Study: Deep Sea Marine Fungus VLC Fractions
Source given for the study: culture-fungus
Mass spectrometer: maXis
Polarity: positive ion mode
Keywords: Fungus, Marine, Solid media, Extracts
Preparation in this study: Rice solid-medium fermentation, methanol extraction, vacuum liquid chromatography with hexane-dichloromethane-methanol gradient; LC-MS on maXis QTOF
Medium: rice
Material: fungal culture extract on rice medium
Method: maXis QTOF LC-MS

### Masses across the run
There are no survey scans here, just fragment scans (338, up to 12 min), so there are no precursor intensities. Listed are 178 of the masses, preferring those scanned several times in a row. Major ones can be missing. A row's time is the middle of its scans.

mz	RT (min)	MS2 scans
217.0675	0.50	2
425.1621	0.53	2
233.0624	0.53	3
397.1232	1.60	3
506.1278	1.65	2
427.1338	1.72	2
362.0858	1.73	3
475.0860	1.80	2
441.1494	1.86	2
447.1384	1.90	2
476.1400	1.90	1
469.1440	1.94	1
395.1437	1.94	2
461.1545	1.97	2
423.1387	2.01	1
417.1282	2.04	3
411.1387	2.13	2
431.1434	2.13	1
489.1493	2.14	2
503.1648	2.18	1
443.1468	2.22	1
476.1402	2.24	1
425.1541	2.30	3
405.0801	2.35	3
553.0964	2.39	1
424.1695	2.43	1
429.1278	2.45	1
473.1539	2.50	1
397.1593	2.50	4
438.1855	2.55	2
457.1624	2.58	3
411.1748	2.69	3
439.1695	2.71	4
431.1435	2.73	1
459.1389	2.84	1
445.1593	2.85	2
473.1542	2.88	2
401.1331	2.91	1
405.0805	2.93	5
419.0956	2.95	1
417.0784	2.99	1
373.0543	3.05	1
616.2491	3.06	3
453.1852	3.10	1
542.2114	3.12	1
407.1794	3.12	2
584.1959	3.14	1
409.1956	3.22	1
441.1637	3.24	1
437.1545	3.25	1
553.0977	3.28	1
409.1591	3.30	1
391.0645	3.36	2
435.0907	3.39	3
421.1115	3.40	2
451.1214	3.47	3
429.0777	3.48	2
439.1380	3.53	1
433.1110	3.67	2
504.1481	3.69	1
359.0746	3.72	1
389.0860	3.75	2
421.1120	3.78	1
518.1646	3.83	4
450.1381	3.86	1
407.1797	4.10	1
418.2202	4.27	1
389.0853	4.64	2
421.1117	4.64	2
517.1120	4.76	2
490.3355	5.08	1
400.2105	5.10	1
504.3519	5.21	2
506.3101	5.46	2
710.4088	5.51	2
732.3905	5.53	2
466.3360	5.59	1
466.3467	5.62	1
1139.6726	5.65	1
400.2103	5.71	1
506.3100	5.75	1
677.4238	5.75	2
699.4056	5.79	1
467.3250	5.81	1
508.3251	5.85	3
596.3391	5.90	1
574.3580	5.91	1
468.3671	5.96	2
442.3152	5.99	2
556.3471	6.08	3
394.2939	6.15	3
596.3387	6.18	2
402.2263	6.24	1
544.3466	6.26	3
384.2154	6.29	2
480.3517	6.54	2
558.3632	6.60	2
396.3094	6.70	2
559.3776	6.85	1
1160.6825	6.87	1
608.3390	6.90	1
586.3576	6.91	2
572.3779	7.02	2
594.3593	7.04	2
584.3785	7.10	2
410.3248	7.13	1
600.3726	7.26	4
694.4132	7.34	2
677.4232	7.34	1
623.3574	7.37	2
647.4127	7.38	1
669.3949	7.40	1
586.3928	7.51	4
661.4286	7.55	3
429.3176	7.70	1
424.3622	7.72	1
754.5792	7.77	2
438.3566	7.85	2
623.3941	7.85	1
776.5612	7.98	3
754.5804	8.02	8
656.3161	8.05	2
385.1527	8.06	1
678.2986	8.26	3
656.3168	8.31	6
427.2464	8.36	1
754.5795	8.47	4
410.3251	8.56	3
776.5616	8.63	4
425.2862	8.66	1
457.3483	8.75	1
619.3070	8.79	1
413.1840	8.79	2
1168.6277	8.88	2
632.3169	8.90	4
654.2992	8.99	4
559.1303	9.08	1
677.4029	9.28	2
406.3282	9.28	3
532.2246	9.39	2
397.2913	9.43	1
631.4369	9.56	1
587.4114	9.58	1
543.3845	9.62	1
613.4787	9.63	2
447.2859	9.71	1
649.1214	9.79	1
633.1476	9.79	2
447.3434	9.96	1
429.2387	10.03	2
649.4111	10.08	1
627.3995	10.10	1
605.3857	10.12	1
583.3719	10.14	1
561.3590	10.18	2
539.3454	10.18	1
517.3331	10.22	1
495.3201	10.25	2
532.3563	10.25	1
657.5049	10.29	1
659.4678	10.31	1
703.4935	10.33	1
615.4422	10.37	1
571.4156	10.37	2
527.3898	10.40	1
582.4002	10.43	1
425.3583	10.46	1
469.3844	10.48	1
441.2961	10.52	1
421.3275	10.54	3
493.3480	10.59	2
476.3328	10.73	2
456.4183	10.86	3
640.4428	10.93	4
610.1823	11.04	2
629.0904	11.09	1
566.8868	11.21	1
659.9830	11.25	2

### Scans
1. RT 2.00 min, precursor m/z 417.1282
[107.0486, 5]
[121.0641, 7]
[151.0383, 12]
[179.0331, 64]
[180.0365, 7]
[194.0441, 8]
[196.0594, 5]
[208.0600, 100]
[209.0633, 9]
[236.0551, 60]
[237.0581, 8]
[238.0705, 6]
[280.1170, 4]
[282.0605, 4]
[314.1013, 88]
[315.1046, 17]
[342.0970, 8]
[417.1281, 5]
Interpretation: C20H21N2O8+; most likely C20H20N2O8 as [M+H]+. No structure assigned. Class: Carboxylic acids and derivatives.
Peaks: m/z 417.1281 C20H21N2O8+ (precursor); m/z 342.0970 C18H16NO6+ loss of C2H5NO2; m/z 314.1013 C17H16NO5+; m/z 282.0605 C12H12NO7+; m/z 280.1170 C14H18NO5+; m/z 238.0705 C11H12NO5+; m/z 236.0551 C11H10NO5+; m/z 208.0600 C10H10NO4+; m/z 196.0594 C9H10NO4+; m/z 194.0441 C9H8NO4+; m/z 179.0331 C9H7O4+; m/z 151.0383 C8H7O3+; m/z 121.0641 C8H9O+; m/z 107.0486 C7H7O+

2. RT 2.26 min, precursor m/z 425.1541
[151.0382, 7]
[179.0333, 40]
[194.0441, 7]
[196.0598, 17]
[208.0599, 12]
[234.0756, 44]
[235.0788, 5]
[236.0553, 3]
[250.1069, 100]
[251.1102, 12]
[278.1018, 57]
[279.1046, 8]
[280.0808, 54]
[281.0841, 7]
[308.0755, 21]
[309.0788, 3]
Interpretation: C19H25N2O9+; most likely C19H24N2O9 as [M+H]+. No structure assigned.
Peaks: m/z 308.0755 C14H14NO7+; m/z 280.0808 C13H14NO6+; m/z 278.1018 C14H16NO5+; m/z 250.1069 C13H16NO4+; m/z 234.0756 C12H12NO4+; m/z 208.0599 C10H10NO4+; m/z 196.0598 C9H10NO4+; m/z 194.0441 C9H8NO4+; m/z 179.0333 C9H7O4+; m/z 151.0382 C8H7O3+

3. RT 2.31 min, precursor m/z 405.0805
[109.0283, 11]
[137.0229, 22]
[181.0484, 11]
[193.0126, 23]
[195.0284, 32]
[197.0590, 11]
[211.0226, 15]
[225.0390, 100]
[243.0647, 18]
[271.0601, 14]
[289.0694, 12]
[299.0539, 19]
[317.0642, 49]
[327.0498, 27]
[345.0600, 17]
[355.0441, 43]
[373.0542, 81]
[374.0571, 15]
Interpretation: C19H17O10+; most likely C19H16O10 as [M+H]+. No structure assigned.
Peaks: m/z 373.0542 C18H13O9+ loss of CH4O; m/z 355.0441 C18H11O8+; m/z 345.0600 C17H13O8+ loss of C2H4O2; m/z 327.0498 C17H11O7+ loss of C2H6O3; m/z 317.0642 C16H13O7+ loss of C3H4O3; m/z 299.0539 C16H11O6+; m/z 289.0694 C15H13O6+; m/z 271.0601 C15H11O5+; m/z 243.0647 C14H11O4+; m/z 225.0390 C10H9O6+; m/z 211.0226 C9H7O6+; m/z 197.0590 C13H9O2+; m/z 195.0284 C9H7O5+; m/z 193.0126 C9H5O5+; m/z 181.0484 C9H9O4+; m/z 137.0229 C7H5O3+; m/z 109.0283 C6H5O2+

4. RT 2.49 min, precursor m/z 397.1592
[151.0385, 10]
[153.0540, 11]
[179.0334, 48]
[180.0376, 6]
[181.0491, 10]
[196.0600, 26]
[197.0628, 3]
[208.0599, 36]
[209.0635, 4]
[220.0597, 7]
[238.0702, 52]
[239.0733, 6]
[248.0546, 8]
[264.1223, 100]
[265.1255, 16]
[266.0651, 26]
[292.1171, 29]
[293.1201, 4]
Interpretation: C18H25N2O8+; most likely C18H24N2O8 as [M+H]+. No structure assigned. Class: Carboxylic acids and derivatives.
Peaks: m/z 292.1171 C15H18NO5+; m/z 266.0651 C12H12NO6+; m/z 264.1223 C14H18NO4+; m/z 248.0546 C12H10NO5+; m/z 238.0702 C11H12NO5+; m/z 220.0597 C11H10NO4+; m/z 208.0599 C10H10NO4+; m/z 196.0600 C9H10NO4+; m/z 181.0491 C9H9O4+; m/z 179.0334 C9H7O4+; m/z 153.0540 C8H9O3+; m/z 151.0385 C8H7O3+

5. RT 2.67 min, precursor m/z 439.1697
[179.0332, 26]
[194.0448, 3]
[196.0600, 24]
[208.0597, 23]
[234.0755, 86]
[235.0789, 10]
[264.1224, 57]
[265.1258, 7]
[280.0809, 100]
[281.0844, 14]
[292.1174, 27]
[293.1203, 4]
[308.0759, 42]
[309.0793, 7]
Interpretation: C20H27N2O9+; most likely C20H26N2O9 as [M+H]+. No structure assigned.
Peaks: m/z 308.0759 C14H14NO7+; m/z 292.1174 C15H18NO5+; m/z 280.0809 C13H14NO6+; m/z 264.1224 C14H18NO4+; m/z 234.0755 C12H12NO4+; m/z 208.0597 C10H10NO4+; m/z 196.0600 C9H10NO4+; m/z 179.0332 C9H7O4+

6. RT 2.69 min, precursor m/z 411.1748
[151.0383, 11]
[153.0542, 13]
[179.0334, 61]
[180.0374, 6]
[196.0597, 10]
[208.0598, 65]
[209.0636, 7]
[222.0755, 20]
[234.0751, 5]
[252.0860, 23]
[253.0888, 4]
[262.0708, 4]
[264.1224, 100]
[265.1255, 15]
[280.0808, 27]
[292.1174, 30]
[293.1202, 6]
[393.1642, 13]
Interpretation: C19H27N2O8+; most likely C19H26N2O8 as [M+H]+. No structure assigned. Class: Carboxylic acids and derivatives.
Peaks: m/z 393.1642 C19H25N2O7+ loss of H2O; m/z 292.1174 C15H18NO5+; m/z 280.0808 C13H14NO6+; m/z 264.1224 C14H18NO4+; m/z 252.0860 C12H14NO5+; m/z 234.0751 C12H12NO4+; m/z 222.0755 C11H12NO4+; m/z 208.0598 C10H10NO4+; m/z 196.0597 C9H10NO4+; m/z 179.0334 C9H7O4+; m/z 153.0542 C8H9O3+; m/z 151.0383 C8H7O3+

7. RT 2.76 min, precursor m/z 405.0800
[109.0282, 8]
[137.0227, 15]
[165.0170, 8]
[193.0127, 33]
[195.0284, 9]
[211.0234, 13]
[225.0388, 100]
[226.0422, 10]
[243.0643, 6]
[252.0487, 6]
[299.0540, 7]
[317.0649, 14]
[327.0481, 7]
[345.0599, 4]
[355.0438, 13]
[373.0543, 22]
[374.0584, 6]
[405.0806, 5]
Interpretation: C19H17O10+; most likely C19H16O10 as [M+H]+. No structure assigned.
Peaks: m/z 405.0806 C19H17O10+ (precursor); m/z 373.0543 C18H13O9+ loss of CH4O; m/z 355.0438 C18H11O8+; m/z 345.0599 C17H13O8+ loss of C2H4O2; m/z 327.0481 C17H11O7+ loss of C2H6O3; m/z 317.0649 C16H13O7+ loss of C3H4O3; m/z 299.0540 C16H11O6+; m/z 243.0643 C14H11O4+; m/z 225.0388 C10H9O6+; m/z 211.0234 C9H7O6+; m/z 195.0284 C9H7O5+; m/z 193.0127 C9H5O5+; m/z 165.0170 C8H5O4+; m/z 137.0227 C7H5O3+; m/z 109.0282 C6H5O2+

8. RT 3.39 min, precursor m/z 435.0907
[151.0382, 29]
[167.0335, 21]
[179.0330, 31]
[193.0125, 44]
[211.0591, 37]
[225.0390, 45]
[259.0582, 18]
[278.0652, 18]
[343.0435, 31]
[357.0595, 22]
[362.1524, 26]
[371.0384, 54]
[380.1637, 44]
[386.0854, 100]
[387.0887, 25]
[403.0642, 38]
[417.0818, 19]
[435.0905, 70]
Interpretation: C20H19O11+; most likely C20H18O11 as [M+H]+. No structure assigned.
Peaks: m/z 435.0905 C20H19O11+ (precursor); m/z 403.0642 C19H15O10+ loss of CH4O; m/z 371.0384 C18H11O9+; m/z 357.0595 C18H13O8+ loss of C2H6O3; m/z 343.0435 C17H11O8+ loss of C3H8O3; m/z 259.0582 C14H11O5+; m/z 225.0390 C10H9O6+; m/z 211.0591 C10H11O5+; m/z 193.0125 C9H5O5+; m/z 179.0330 C9H7O4+; m/z 167.0335 C8H7O4+; m/z 151.0382 C8H7O3+

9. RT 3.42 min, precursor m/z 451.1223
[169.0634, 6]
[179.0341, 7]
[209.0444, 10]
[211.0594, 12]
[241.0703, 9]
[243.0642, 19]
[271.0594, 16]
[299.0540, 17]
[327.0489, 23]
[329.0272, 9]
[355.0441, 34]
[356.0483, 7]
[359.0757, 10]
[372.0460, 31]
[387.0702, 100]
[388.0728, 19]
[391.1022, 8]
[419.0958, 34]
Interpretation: C21H23O11+; most likely C21H22O11 as [M+H]+. No structure assigned.
Peaks: m/z 419.0958 C20H19O10+ loss of CH4O; m/z 391.1022 C19H19O9+ loss of C2H4O2; m/z 387.0702 C19H15O9+; m/z 372.0460 C18H12O9+•; m/z 359.0757 C18H15O8+ loss of C3H8O3; m/z 355.0441 C18H11O8+; m/z 299.0540 C16H11O6+; m/z 271.0594 C15H11O5+; m/z 243.0642 C14H11O4+; m/z 241.0703 C11H13O6+; m/z 211.0594 C10H11O5+; m/z 209.0444 C10H9O5+; m/z 179.0341 C9H7O4+; m/z 169.0634 C12H9O+

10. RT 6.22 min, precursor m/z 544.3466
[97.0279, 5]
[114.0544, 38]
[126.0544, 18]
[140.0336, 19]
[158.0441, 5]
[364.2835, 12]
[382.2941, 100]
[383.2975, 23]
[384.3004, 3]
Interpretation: C28H50NO9+; most likely C28H49NO9 as [M+H]+. No structure assigned.
Peaks: m/z 382.2941 C22H40NO4+; m/z 364.2835 C22H38NO3+; m/z 158.0441 C6H8NO4+; m/z 140.0336 C6H6NO3+; m/z 126.0544 C6H8NO2+; m/z 114.0544 C5H8NO2+; m/z 97.0279 C5H5O2+

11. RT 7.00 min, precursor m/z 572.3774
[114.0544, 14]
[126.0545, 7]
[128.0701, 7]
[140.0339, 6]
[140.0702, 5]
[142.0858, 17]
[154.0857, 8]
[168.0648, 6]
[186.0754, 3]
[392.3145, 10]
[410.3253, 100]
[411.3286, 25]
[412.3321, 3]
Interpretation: C30H54NO9+; most likely C30H53NO9 as [M+H]+. No structure assigned.
Peaks: m/z 410.3253 C24H44NO4+; m/z 392.3145 C24H42NO3+; m/z 168.0648 C8H10NO3+; m/z 154.0857 C8H12NO2+; m/z 142.0858 C7H12NO2+; m/z 140.0702 C7H10NO2+; m/z 140.0339 C6H6NO3+; m/z 128.0701 C6H10NO2+; m/z 126.0545 C6H8NO2+; m/z 114.0544 C5H8NO2+

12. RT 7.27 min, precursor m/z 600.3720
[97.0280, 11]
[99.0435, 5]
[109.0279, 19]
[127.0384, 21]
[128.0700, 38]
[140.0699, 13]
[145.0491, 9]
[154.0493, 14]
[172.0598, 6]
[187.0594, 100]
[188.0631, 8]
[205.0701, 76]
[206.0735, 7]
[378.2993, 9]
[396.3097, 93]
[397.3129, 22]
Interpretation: C31H54NO10+; most likely C31H53NO10 as [M+H]+. No structure assigned.
Possible structures for C31H53NO10 [M+H]+ (probability): epicoccamide C, CC(=O)OCC1OC(OCCCCCCCCCCCCCCC(C)C(O)=C2C(=O)C(C)N(C)C2=O)C(O)C(O)C1O, p=0.14; Epicoccamide B, CC(=O)OC1C(O)C(CO)OC(OCCCCCCCCCCCCCCC(C)C(O)=C2C(=O)C(C)N(C)C2=O)C1O, p=0.09; other, p=0.77
Peaks: m/z 396.3097 C23H42NO4+; m/z 378.2993 C23H40NO3+; m/z 205.0701 C8H13O6+; m/z 187.0594 C8H11O5+; m/z 172.0598 C7H10NO4+; m/z 154.0493 C7H8NO3+; m/z 145.0491 C6H9O4+; m/z 140.0699 C7H10NO2+; m/z 128.0700 C6H10NO2+; m/z 127.0384 C6H7O3+; m/z 109.0279 C6H5O2+; m/z 99.0435 C5H7O2+; m/z 97.0280 C5H5O2+

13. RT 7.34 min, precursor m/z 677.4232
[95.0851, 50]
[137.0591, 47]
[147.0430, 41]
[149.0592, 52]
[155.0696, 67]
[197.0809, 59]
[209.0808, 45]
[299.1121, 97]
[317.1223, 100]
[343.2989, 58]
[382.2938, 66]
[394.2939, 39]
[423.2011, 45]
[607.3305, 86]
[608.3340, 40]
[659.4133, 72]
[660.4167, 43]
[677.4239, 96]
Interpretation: Tentatively CCC(C)C(O)C(C)C=C(C)C=CCC(C)C(O)C(C)C=C(C)C=CC(O)C(C)(C)c1cc(O)c(C2OC(CO)CC(O)C2O)c(=O)o1 or a related isomer (C38H60O10, [M+H]+).
Peaks: m/z 677.4239 C38H61O10+ (precursor); m/z 659.4133 C38H59O9+ loss of H2O; m/z 423.2011 C22H31O8+; m/z 343.2989 C24H39O+; m/z 317.1223 C14H21O8+; m/z 299.1121 C14H19O7+; m/z 209.0808 C11H13O4+; m/z 197.0809 C10H13O4+; m/z 155.0696 C8H11O3+; m/z 149.0592 C9H9O2+; m/z 147.0430 C9H7O2+; m/z 137.0591 C8H9O2+; m/z 95.0851 C7H11+

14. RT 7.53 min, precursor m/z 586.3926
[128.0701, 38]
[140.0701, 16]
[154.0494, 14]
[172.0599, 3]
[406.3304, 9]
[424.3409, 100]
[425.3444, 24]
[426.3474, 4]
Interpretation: C31H56NO9+; most likely C31H55NO9 as [M+H]+. No structure assigned.
Possible structures for C31H55NO9 [M+H]+ (probability): epicoccamide D, CC(CCCCCCCCCCCCCCCCOC1OC(CO)C(O)C(O)C1O)C(O)=C1C(=O)C(C)N(C)C1=O, p=0.41; other, p=0.59
Peaks: m/z 424.3409 C25H46NO4+; m/z 406.3304 C25H44NO3+; m/z 154.0494 C7H8NO3+; m/z 140.0701 C7H10NO2+; m/z 128.0701 C6H10NO2+

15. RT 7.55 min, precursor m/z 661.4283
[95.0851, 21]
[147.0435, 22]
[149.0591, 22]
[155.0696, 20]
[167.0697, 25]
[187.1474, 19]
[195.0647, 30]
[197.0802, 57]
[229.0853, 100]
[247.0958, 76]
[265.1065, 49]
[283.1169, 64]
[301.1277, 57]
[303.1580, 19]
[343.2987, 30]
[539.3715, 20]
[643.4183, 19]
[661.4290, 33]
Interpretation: C38H61O9+; most likely C38H60O9 as [M+H]+. No structure assigned. Class: Prenol lipids.
Peaks: m/z 661.4290 C38H61O9+ (precursor); m/z 643.4183 C38H59O8+ loss of H2O; m/z 539.3715 C34H51O5+; m/z 343.2987 C24H39O+; m/z 303.1580 C18H23O4+; m/z 301.1277 C14H21O7+; m/z 283.1169 C14H19O6+; m/z 265.1065 C14H17O5+; m/z 247.0958 C14H15O4+; m/z 229.0853 C14H13O3+; m/z 197.0802 C10H13O4+; m/z 195.0647 C10H11O4+; m/z 187.1474 C14H19+; m/z 167.0697 C9H11O3+; m/z 155.0696 C8H11O3+; m/z 149.0591 C9H9O2+; m/z 147.0435 C9H7O2+; m/z 95.0851 C7H11+

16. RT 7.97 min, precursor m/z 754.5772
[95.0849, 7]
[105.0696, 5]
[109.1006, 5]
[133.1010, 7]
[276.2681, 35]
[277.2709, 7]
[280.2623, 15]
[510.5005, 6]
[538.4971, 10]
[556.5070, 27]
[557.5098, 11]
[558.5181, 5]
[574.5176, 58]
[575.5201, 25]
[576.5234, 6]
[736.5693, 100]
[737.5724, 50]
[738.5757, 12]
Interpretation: C43H80NO9+; most likely C43H79NO9 as [M+H]+. No structure assigned.
Peaks: m/z 736.5693 C43H78NO8+ loss of H2O; m/z 574.5176 C37H68NO3+; m/z 556.5070 C37H66NO2+; m/z 510.5005 C36H64N+; m/z 280.2623 C18H34NO+; m/z 276.2681 C19H34N+; m/z 133.1010 C10H13+; m/z 109.1006 C8H13+; m/z 105.0696 C8H9+; m/z 95.0849 C7H11+

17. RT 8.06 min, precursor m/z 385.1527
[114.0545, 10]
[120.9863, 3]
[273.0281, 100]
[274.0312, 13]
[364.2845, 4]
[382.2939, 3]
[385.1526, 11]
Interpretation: Likely 2-Ethylhexyl diphenyl phosphate, CCCCC(CC)COP(=O)(Oc1ccccc1)Oc1ccccc1 (C20H27O4P, [M+Na]+). This scan alone may not settle the call.
Possible structures for C20H27O4P [M+Na]+ (probability): 2-Ethylhexyl diphenyl phosphate, CCCCC(CC)COP(=O)(Oc1ccccc1)Oc1ccccc1, p=0.80; other, p=0.20
Peaks: m/z 385.1526 C20H27NaO4P+ (precursor); m/z 273.0281 C12H11NaO4P+

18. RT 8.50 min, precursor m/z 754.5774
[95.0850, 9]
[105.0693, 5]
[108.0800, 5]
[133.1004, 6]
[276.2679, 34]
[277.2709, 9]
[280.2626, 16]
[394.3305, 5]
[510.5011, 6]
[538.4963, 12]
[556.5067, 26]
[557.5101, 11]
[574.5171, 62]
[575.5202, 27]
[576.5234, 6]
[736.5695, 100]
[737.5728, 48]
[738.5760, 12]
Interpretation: C43H80NO9+; most likely C43H79NO9 as [M+H]+. No structure assigned.
Peaks: m/z 736.5695 C43H78NO8+ loss of H2O; m/z 574.5171 C37H68NO3+; m/z 556.5067 C37H66NO2+; m/z 510.5011 C36H64N+; m/z 394.3305 C24H44NO3+; m/z 280.2626 C18H34NO+; m/z 276.2679 C19H34N+; m/z 133.1004 C10H13+; m/z 108.0800 C7H10N+; m/z 105.0693 C8H9+; m/z 95.0850 C7H11+

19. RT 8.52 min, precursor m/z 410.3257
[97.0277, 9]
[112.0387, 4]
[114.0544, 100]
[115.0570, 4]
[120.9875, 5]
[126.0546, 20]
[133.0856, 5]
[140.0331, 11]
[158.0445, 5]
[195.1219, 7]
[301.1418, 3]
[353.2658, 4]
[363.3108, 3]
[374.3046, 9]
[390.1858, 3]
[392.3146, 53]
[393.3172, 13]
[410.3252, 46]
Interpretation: C24H44NO4+; most likely C24H43NO4 as [M+H]+. No structure assigned.
Peaks: m/z 410.3252 C24H44NO4+ (precursor); m/z 392.3146 C24H42NO3+ loss of H2O; m/z 374.3046 C24H40NO2+ loss of 2 H2O; m/z 158.0445 C6H8NO4+; m/z 140.0331 C6H6NO3+; m/z 126.0546 C6H8NO2+; m/z 114.0544 C5H8NO2+; m/z 97.0277 C5H5O2+

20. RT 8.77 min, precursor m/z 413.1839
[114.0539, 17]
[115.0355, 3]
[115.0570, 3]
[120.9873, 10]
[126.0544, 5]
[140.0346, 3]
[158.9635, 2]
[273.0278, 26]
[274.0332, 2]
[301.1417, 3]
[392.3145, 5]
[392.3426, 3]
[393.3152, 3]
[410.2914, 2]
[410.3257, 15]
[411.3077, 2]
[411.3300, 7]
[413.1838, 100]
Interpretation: Tentatively Isodecyl diphenyl phosphate, CC(C)CCCCCCCOP(=O)(Oc1ccccc1)Oc1ccccc1 or a related isomer (C22H31O4P, [M+Na]+).

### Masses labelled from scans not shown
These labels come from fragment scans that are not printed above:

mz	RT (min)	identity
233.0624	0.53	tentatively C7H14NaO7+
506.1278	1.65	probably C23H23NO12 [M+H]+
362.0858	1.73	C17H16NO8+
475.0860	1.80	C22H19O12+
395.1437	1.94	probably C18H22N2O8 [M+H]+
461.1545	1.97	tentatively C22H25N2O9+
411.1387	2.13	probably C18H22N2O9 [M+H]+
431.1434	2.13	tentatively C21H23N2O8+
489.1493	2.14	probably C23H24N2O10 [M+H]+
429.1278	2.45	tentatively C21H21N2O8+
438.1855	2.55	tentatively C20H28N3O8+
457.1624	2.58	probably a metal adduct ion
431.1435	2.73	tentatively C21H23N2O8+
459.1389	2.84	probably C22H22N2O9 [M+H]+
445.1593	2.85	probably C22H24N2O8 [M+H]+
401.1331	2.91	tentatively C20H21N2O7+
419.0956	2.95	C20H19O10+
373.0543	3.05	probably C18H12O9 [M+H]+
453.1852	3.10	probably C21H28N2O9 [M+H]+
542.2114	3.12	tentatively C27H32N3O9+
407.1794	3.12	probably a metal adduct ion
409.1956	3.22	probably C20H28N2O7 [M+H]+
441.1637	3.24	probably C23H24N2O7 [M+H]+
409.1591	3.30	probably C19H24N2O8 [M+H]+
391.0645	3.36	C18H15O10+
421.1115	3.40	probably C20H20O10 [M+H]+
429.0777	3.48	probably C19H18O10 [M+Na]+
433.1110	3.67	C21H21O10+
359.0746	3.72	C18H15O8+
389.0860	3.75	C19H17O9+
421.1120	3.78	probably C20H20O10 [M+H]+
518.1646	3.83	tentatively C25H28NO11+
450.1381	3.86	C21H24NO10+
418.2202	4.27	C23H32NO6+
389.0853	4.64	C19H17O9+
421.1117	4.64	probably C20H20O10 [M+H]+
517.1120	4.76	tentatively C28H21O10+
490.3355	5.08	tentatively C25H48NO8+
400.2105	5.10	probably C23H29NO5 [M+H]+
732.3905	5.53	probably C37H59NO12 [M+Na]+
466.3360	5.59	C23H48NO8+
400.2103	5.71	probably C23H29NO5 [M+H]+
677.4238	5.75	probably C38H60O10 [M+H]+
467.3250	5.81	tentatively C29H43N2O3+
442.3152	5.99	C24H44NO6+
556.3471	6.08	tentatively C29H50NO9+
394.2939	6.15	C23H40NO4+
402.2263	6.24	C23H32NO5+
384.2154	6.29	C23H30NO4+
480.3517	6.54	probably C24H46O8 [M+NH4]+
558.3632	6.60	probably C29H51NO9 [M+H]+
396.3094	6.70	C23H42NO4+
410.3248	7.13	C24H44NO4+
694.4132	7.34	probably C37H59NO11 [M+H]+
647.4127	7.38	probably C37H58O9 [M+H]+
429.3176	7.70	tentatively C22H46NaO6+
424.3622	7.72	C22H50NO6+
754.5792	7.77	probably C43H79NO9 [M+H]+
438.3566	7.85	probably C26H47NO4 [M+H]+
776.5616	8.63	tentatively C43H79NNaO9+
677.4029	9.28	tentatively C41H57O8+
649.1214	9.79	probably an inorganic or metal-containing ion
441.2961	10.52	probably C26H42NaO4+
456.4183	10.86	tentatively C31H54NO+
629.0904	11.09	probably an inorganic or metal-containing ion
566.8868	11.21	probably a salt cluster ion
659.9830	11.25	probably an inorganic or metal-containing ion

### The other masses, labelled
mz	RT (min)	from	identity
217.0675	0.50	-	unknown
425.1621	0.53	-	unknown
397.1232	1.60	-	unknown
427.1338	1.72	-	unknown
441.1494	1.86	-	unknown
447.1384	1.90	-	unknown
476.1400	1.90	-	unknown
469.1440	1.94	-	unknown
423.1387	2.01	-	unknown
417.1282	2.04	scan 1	probably C20H20N2O8 [M+H]+
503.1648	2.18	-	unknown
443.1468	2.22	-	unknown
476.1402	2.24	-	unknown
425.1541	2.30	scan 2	probably C19H24N2O9 [M+H]+
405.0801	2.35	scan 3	probably C19H16O10 [M+H]+
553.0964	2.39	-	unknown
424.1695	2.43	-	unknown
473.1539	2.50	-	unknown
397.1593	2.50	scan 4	probably C18H24N2O8 [M+H]+
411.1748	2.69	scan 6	probably C19H26N2O8 [M+H]+
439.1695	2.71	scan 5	probably C20H26N2O9 [M+H]+
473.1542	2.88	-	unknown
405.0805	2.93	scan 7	probably C19H16O10 [M+H]+
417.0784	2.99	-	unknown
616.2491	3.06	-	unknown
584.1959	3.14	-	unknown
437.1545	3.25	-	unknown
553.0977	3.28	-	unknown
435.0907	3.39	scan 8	probably C20H18O11 [M+H]+
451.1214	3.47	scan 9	probably C21H22O11 [M+H]+
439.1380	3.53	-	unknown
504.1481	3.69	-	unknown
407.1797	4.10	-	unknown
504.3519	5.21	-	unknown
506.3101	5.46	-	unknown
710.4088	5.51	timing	probably [M+H]+ of the molecule that gives 732.3905 (C37H59NO12)
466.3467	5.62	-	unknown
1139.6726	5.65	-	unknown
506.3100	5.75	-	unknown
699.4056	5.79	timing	probably [M+Na]+ of the molecule that gives 677.4238 (C38H60O10)
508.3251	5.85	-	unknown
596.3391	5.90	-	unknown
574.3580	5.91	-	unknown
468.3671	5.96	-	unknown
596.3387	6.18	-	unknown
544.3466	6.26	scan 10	probably C28H49NO9 [M+H]+
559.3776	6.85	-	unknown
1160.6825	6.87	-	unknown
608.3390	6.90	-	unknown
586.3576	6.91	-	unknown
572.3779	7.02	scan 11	probably C30H53NO9 [M+H]+
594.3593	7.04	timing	probably [M+Na]+ of the molecule that gives 572.3779 (C30H53NO9)
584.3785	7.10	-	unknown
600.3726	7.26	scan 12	probably C31H53NO10 [M+H]+
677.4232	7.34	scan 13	tentatively CCC(C)C(O)C(C)C=C(C)C=CCC(C)C(O)C(C)C=C(C)C=CC(O)C(C)(C)c1cc(O)c(C2OC(CO)CC(O)C2O)c(=O)o1 or an isomer, C38H60O10 [M+H]+
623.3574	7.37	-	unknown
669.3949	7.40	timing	probably [M+Na]+ of the molecule that gives 647.4127 (C37H58O9)
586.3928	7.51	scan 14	probably C31H55NO9 [M+H]+
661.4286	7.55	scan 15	probably C38H60O9 [M+H]+
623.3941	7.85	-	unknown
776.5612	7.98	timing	probably [M+Na]+ of the molecule that gives 754.5804 (C43H79NO9)
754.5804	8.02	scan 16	probably C43H79NO9 [M+H]+
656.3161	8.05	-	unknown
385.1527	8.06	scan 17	likely 2-Ethylhexyl diphenyl phosphate, C20H27O4P [M+Na]+, usually a lab contaminant
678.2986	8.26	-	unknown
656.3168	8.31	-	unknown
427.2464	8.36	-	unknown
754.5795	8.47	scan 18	probably C43H79NO9 [M+H]+
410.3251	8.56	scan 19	probably C24H43NO4 [M+H]+
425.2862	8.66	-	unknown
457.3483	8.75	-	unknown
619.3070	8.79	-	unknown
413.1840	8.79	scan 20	tentatively Isodecyl diphenyl phosphate or an isomer, C22H31O4P [M+Na]+, usually a lab contaminant
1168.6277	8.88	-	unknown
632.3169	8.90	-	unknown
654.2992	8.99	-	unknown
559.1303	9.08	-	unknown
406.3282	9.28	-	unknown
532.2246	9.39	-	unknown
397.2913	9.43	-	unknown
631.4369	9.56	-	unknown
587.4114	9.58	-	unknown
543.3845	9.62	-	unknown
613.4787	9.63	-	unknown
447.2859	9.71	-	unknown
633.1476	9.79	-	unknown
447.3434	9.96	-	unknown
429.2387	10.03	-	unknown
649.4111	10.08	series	likely a PEG-type polymer or detergent, in a series with steps of C2H4O
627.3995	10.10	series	likely a PEG-type polymer or detergent, in a series with steps of C2H4O
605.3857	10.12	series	likely a PEG-type polymer or detergent, in a series with steps of C2H4O
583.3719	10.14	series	likely a PEG-type polymer or detergent, in a series with steps of C2H4O
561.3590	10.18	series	likely a PEG-type polymer or detergent, in a series with steps of C2H4O
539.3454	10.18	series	likely a PEG-type polymer or detergent, in a series with steps of C2H4O
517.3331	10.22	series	likely a PEG-type polymer or detergent, in a series with steps of C2H4O
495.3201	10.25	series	likely a PEG-type polymer or detergent, in a series with steps of C2H4O
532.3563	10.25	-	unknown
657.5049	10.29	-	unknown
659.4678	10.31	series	likely a PEG-type polymer or detergent, in a series with steps of C2H4O
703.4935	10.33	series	likely a PEG-type polymer or detergent, in a series with steps of C2H4O
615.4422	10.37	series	likely a PEG-type polymer or detergent, in a series with steps of C2H4O
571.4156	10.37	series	likely a PEG-type polymer or detergent, in a series with steps of C2H4O
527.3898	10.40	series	likely a PEG-type polymer or detergent, in a series with steps of C2H4O
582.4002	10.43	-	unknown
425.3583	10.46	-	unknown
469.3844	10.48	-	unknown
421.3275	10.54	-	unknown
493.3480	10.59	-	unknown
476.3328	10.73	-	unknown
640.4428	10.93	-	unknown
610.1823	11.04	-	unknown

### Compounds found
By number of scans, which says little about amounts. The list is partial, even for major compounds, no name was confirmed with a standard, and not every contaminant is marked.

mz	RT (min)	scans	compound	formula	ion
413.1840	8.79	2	tentatively Isodecyl diphenyl phosphate or an isomer, usually a lab contaminant	C22H31O4P	[M+Na]+
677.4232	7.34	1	tentatively CCC(C)C(O)C(C)C=C(C)C=CCC(C)C(O)C(C)C=C(C)C=CC(O)C(C)(C)c1cc(O)c(C2OC(CO)CC(O)C2O)c(=O)o1 or an isomer	C38H60O10	[M+H]+
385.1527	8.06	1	likely 2-Ethylhexyl diphenyl phosphate, usually a lab contaminant	C20H27O4P	[M+Na]+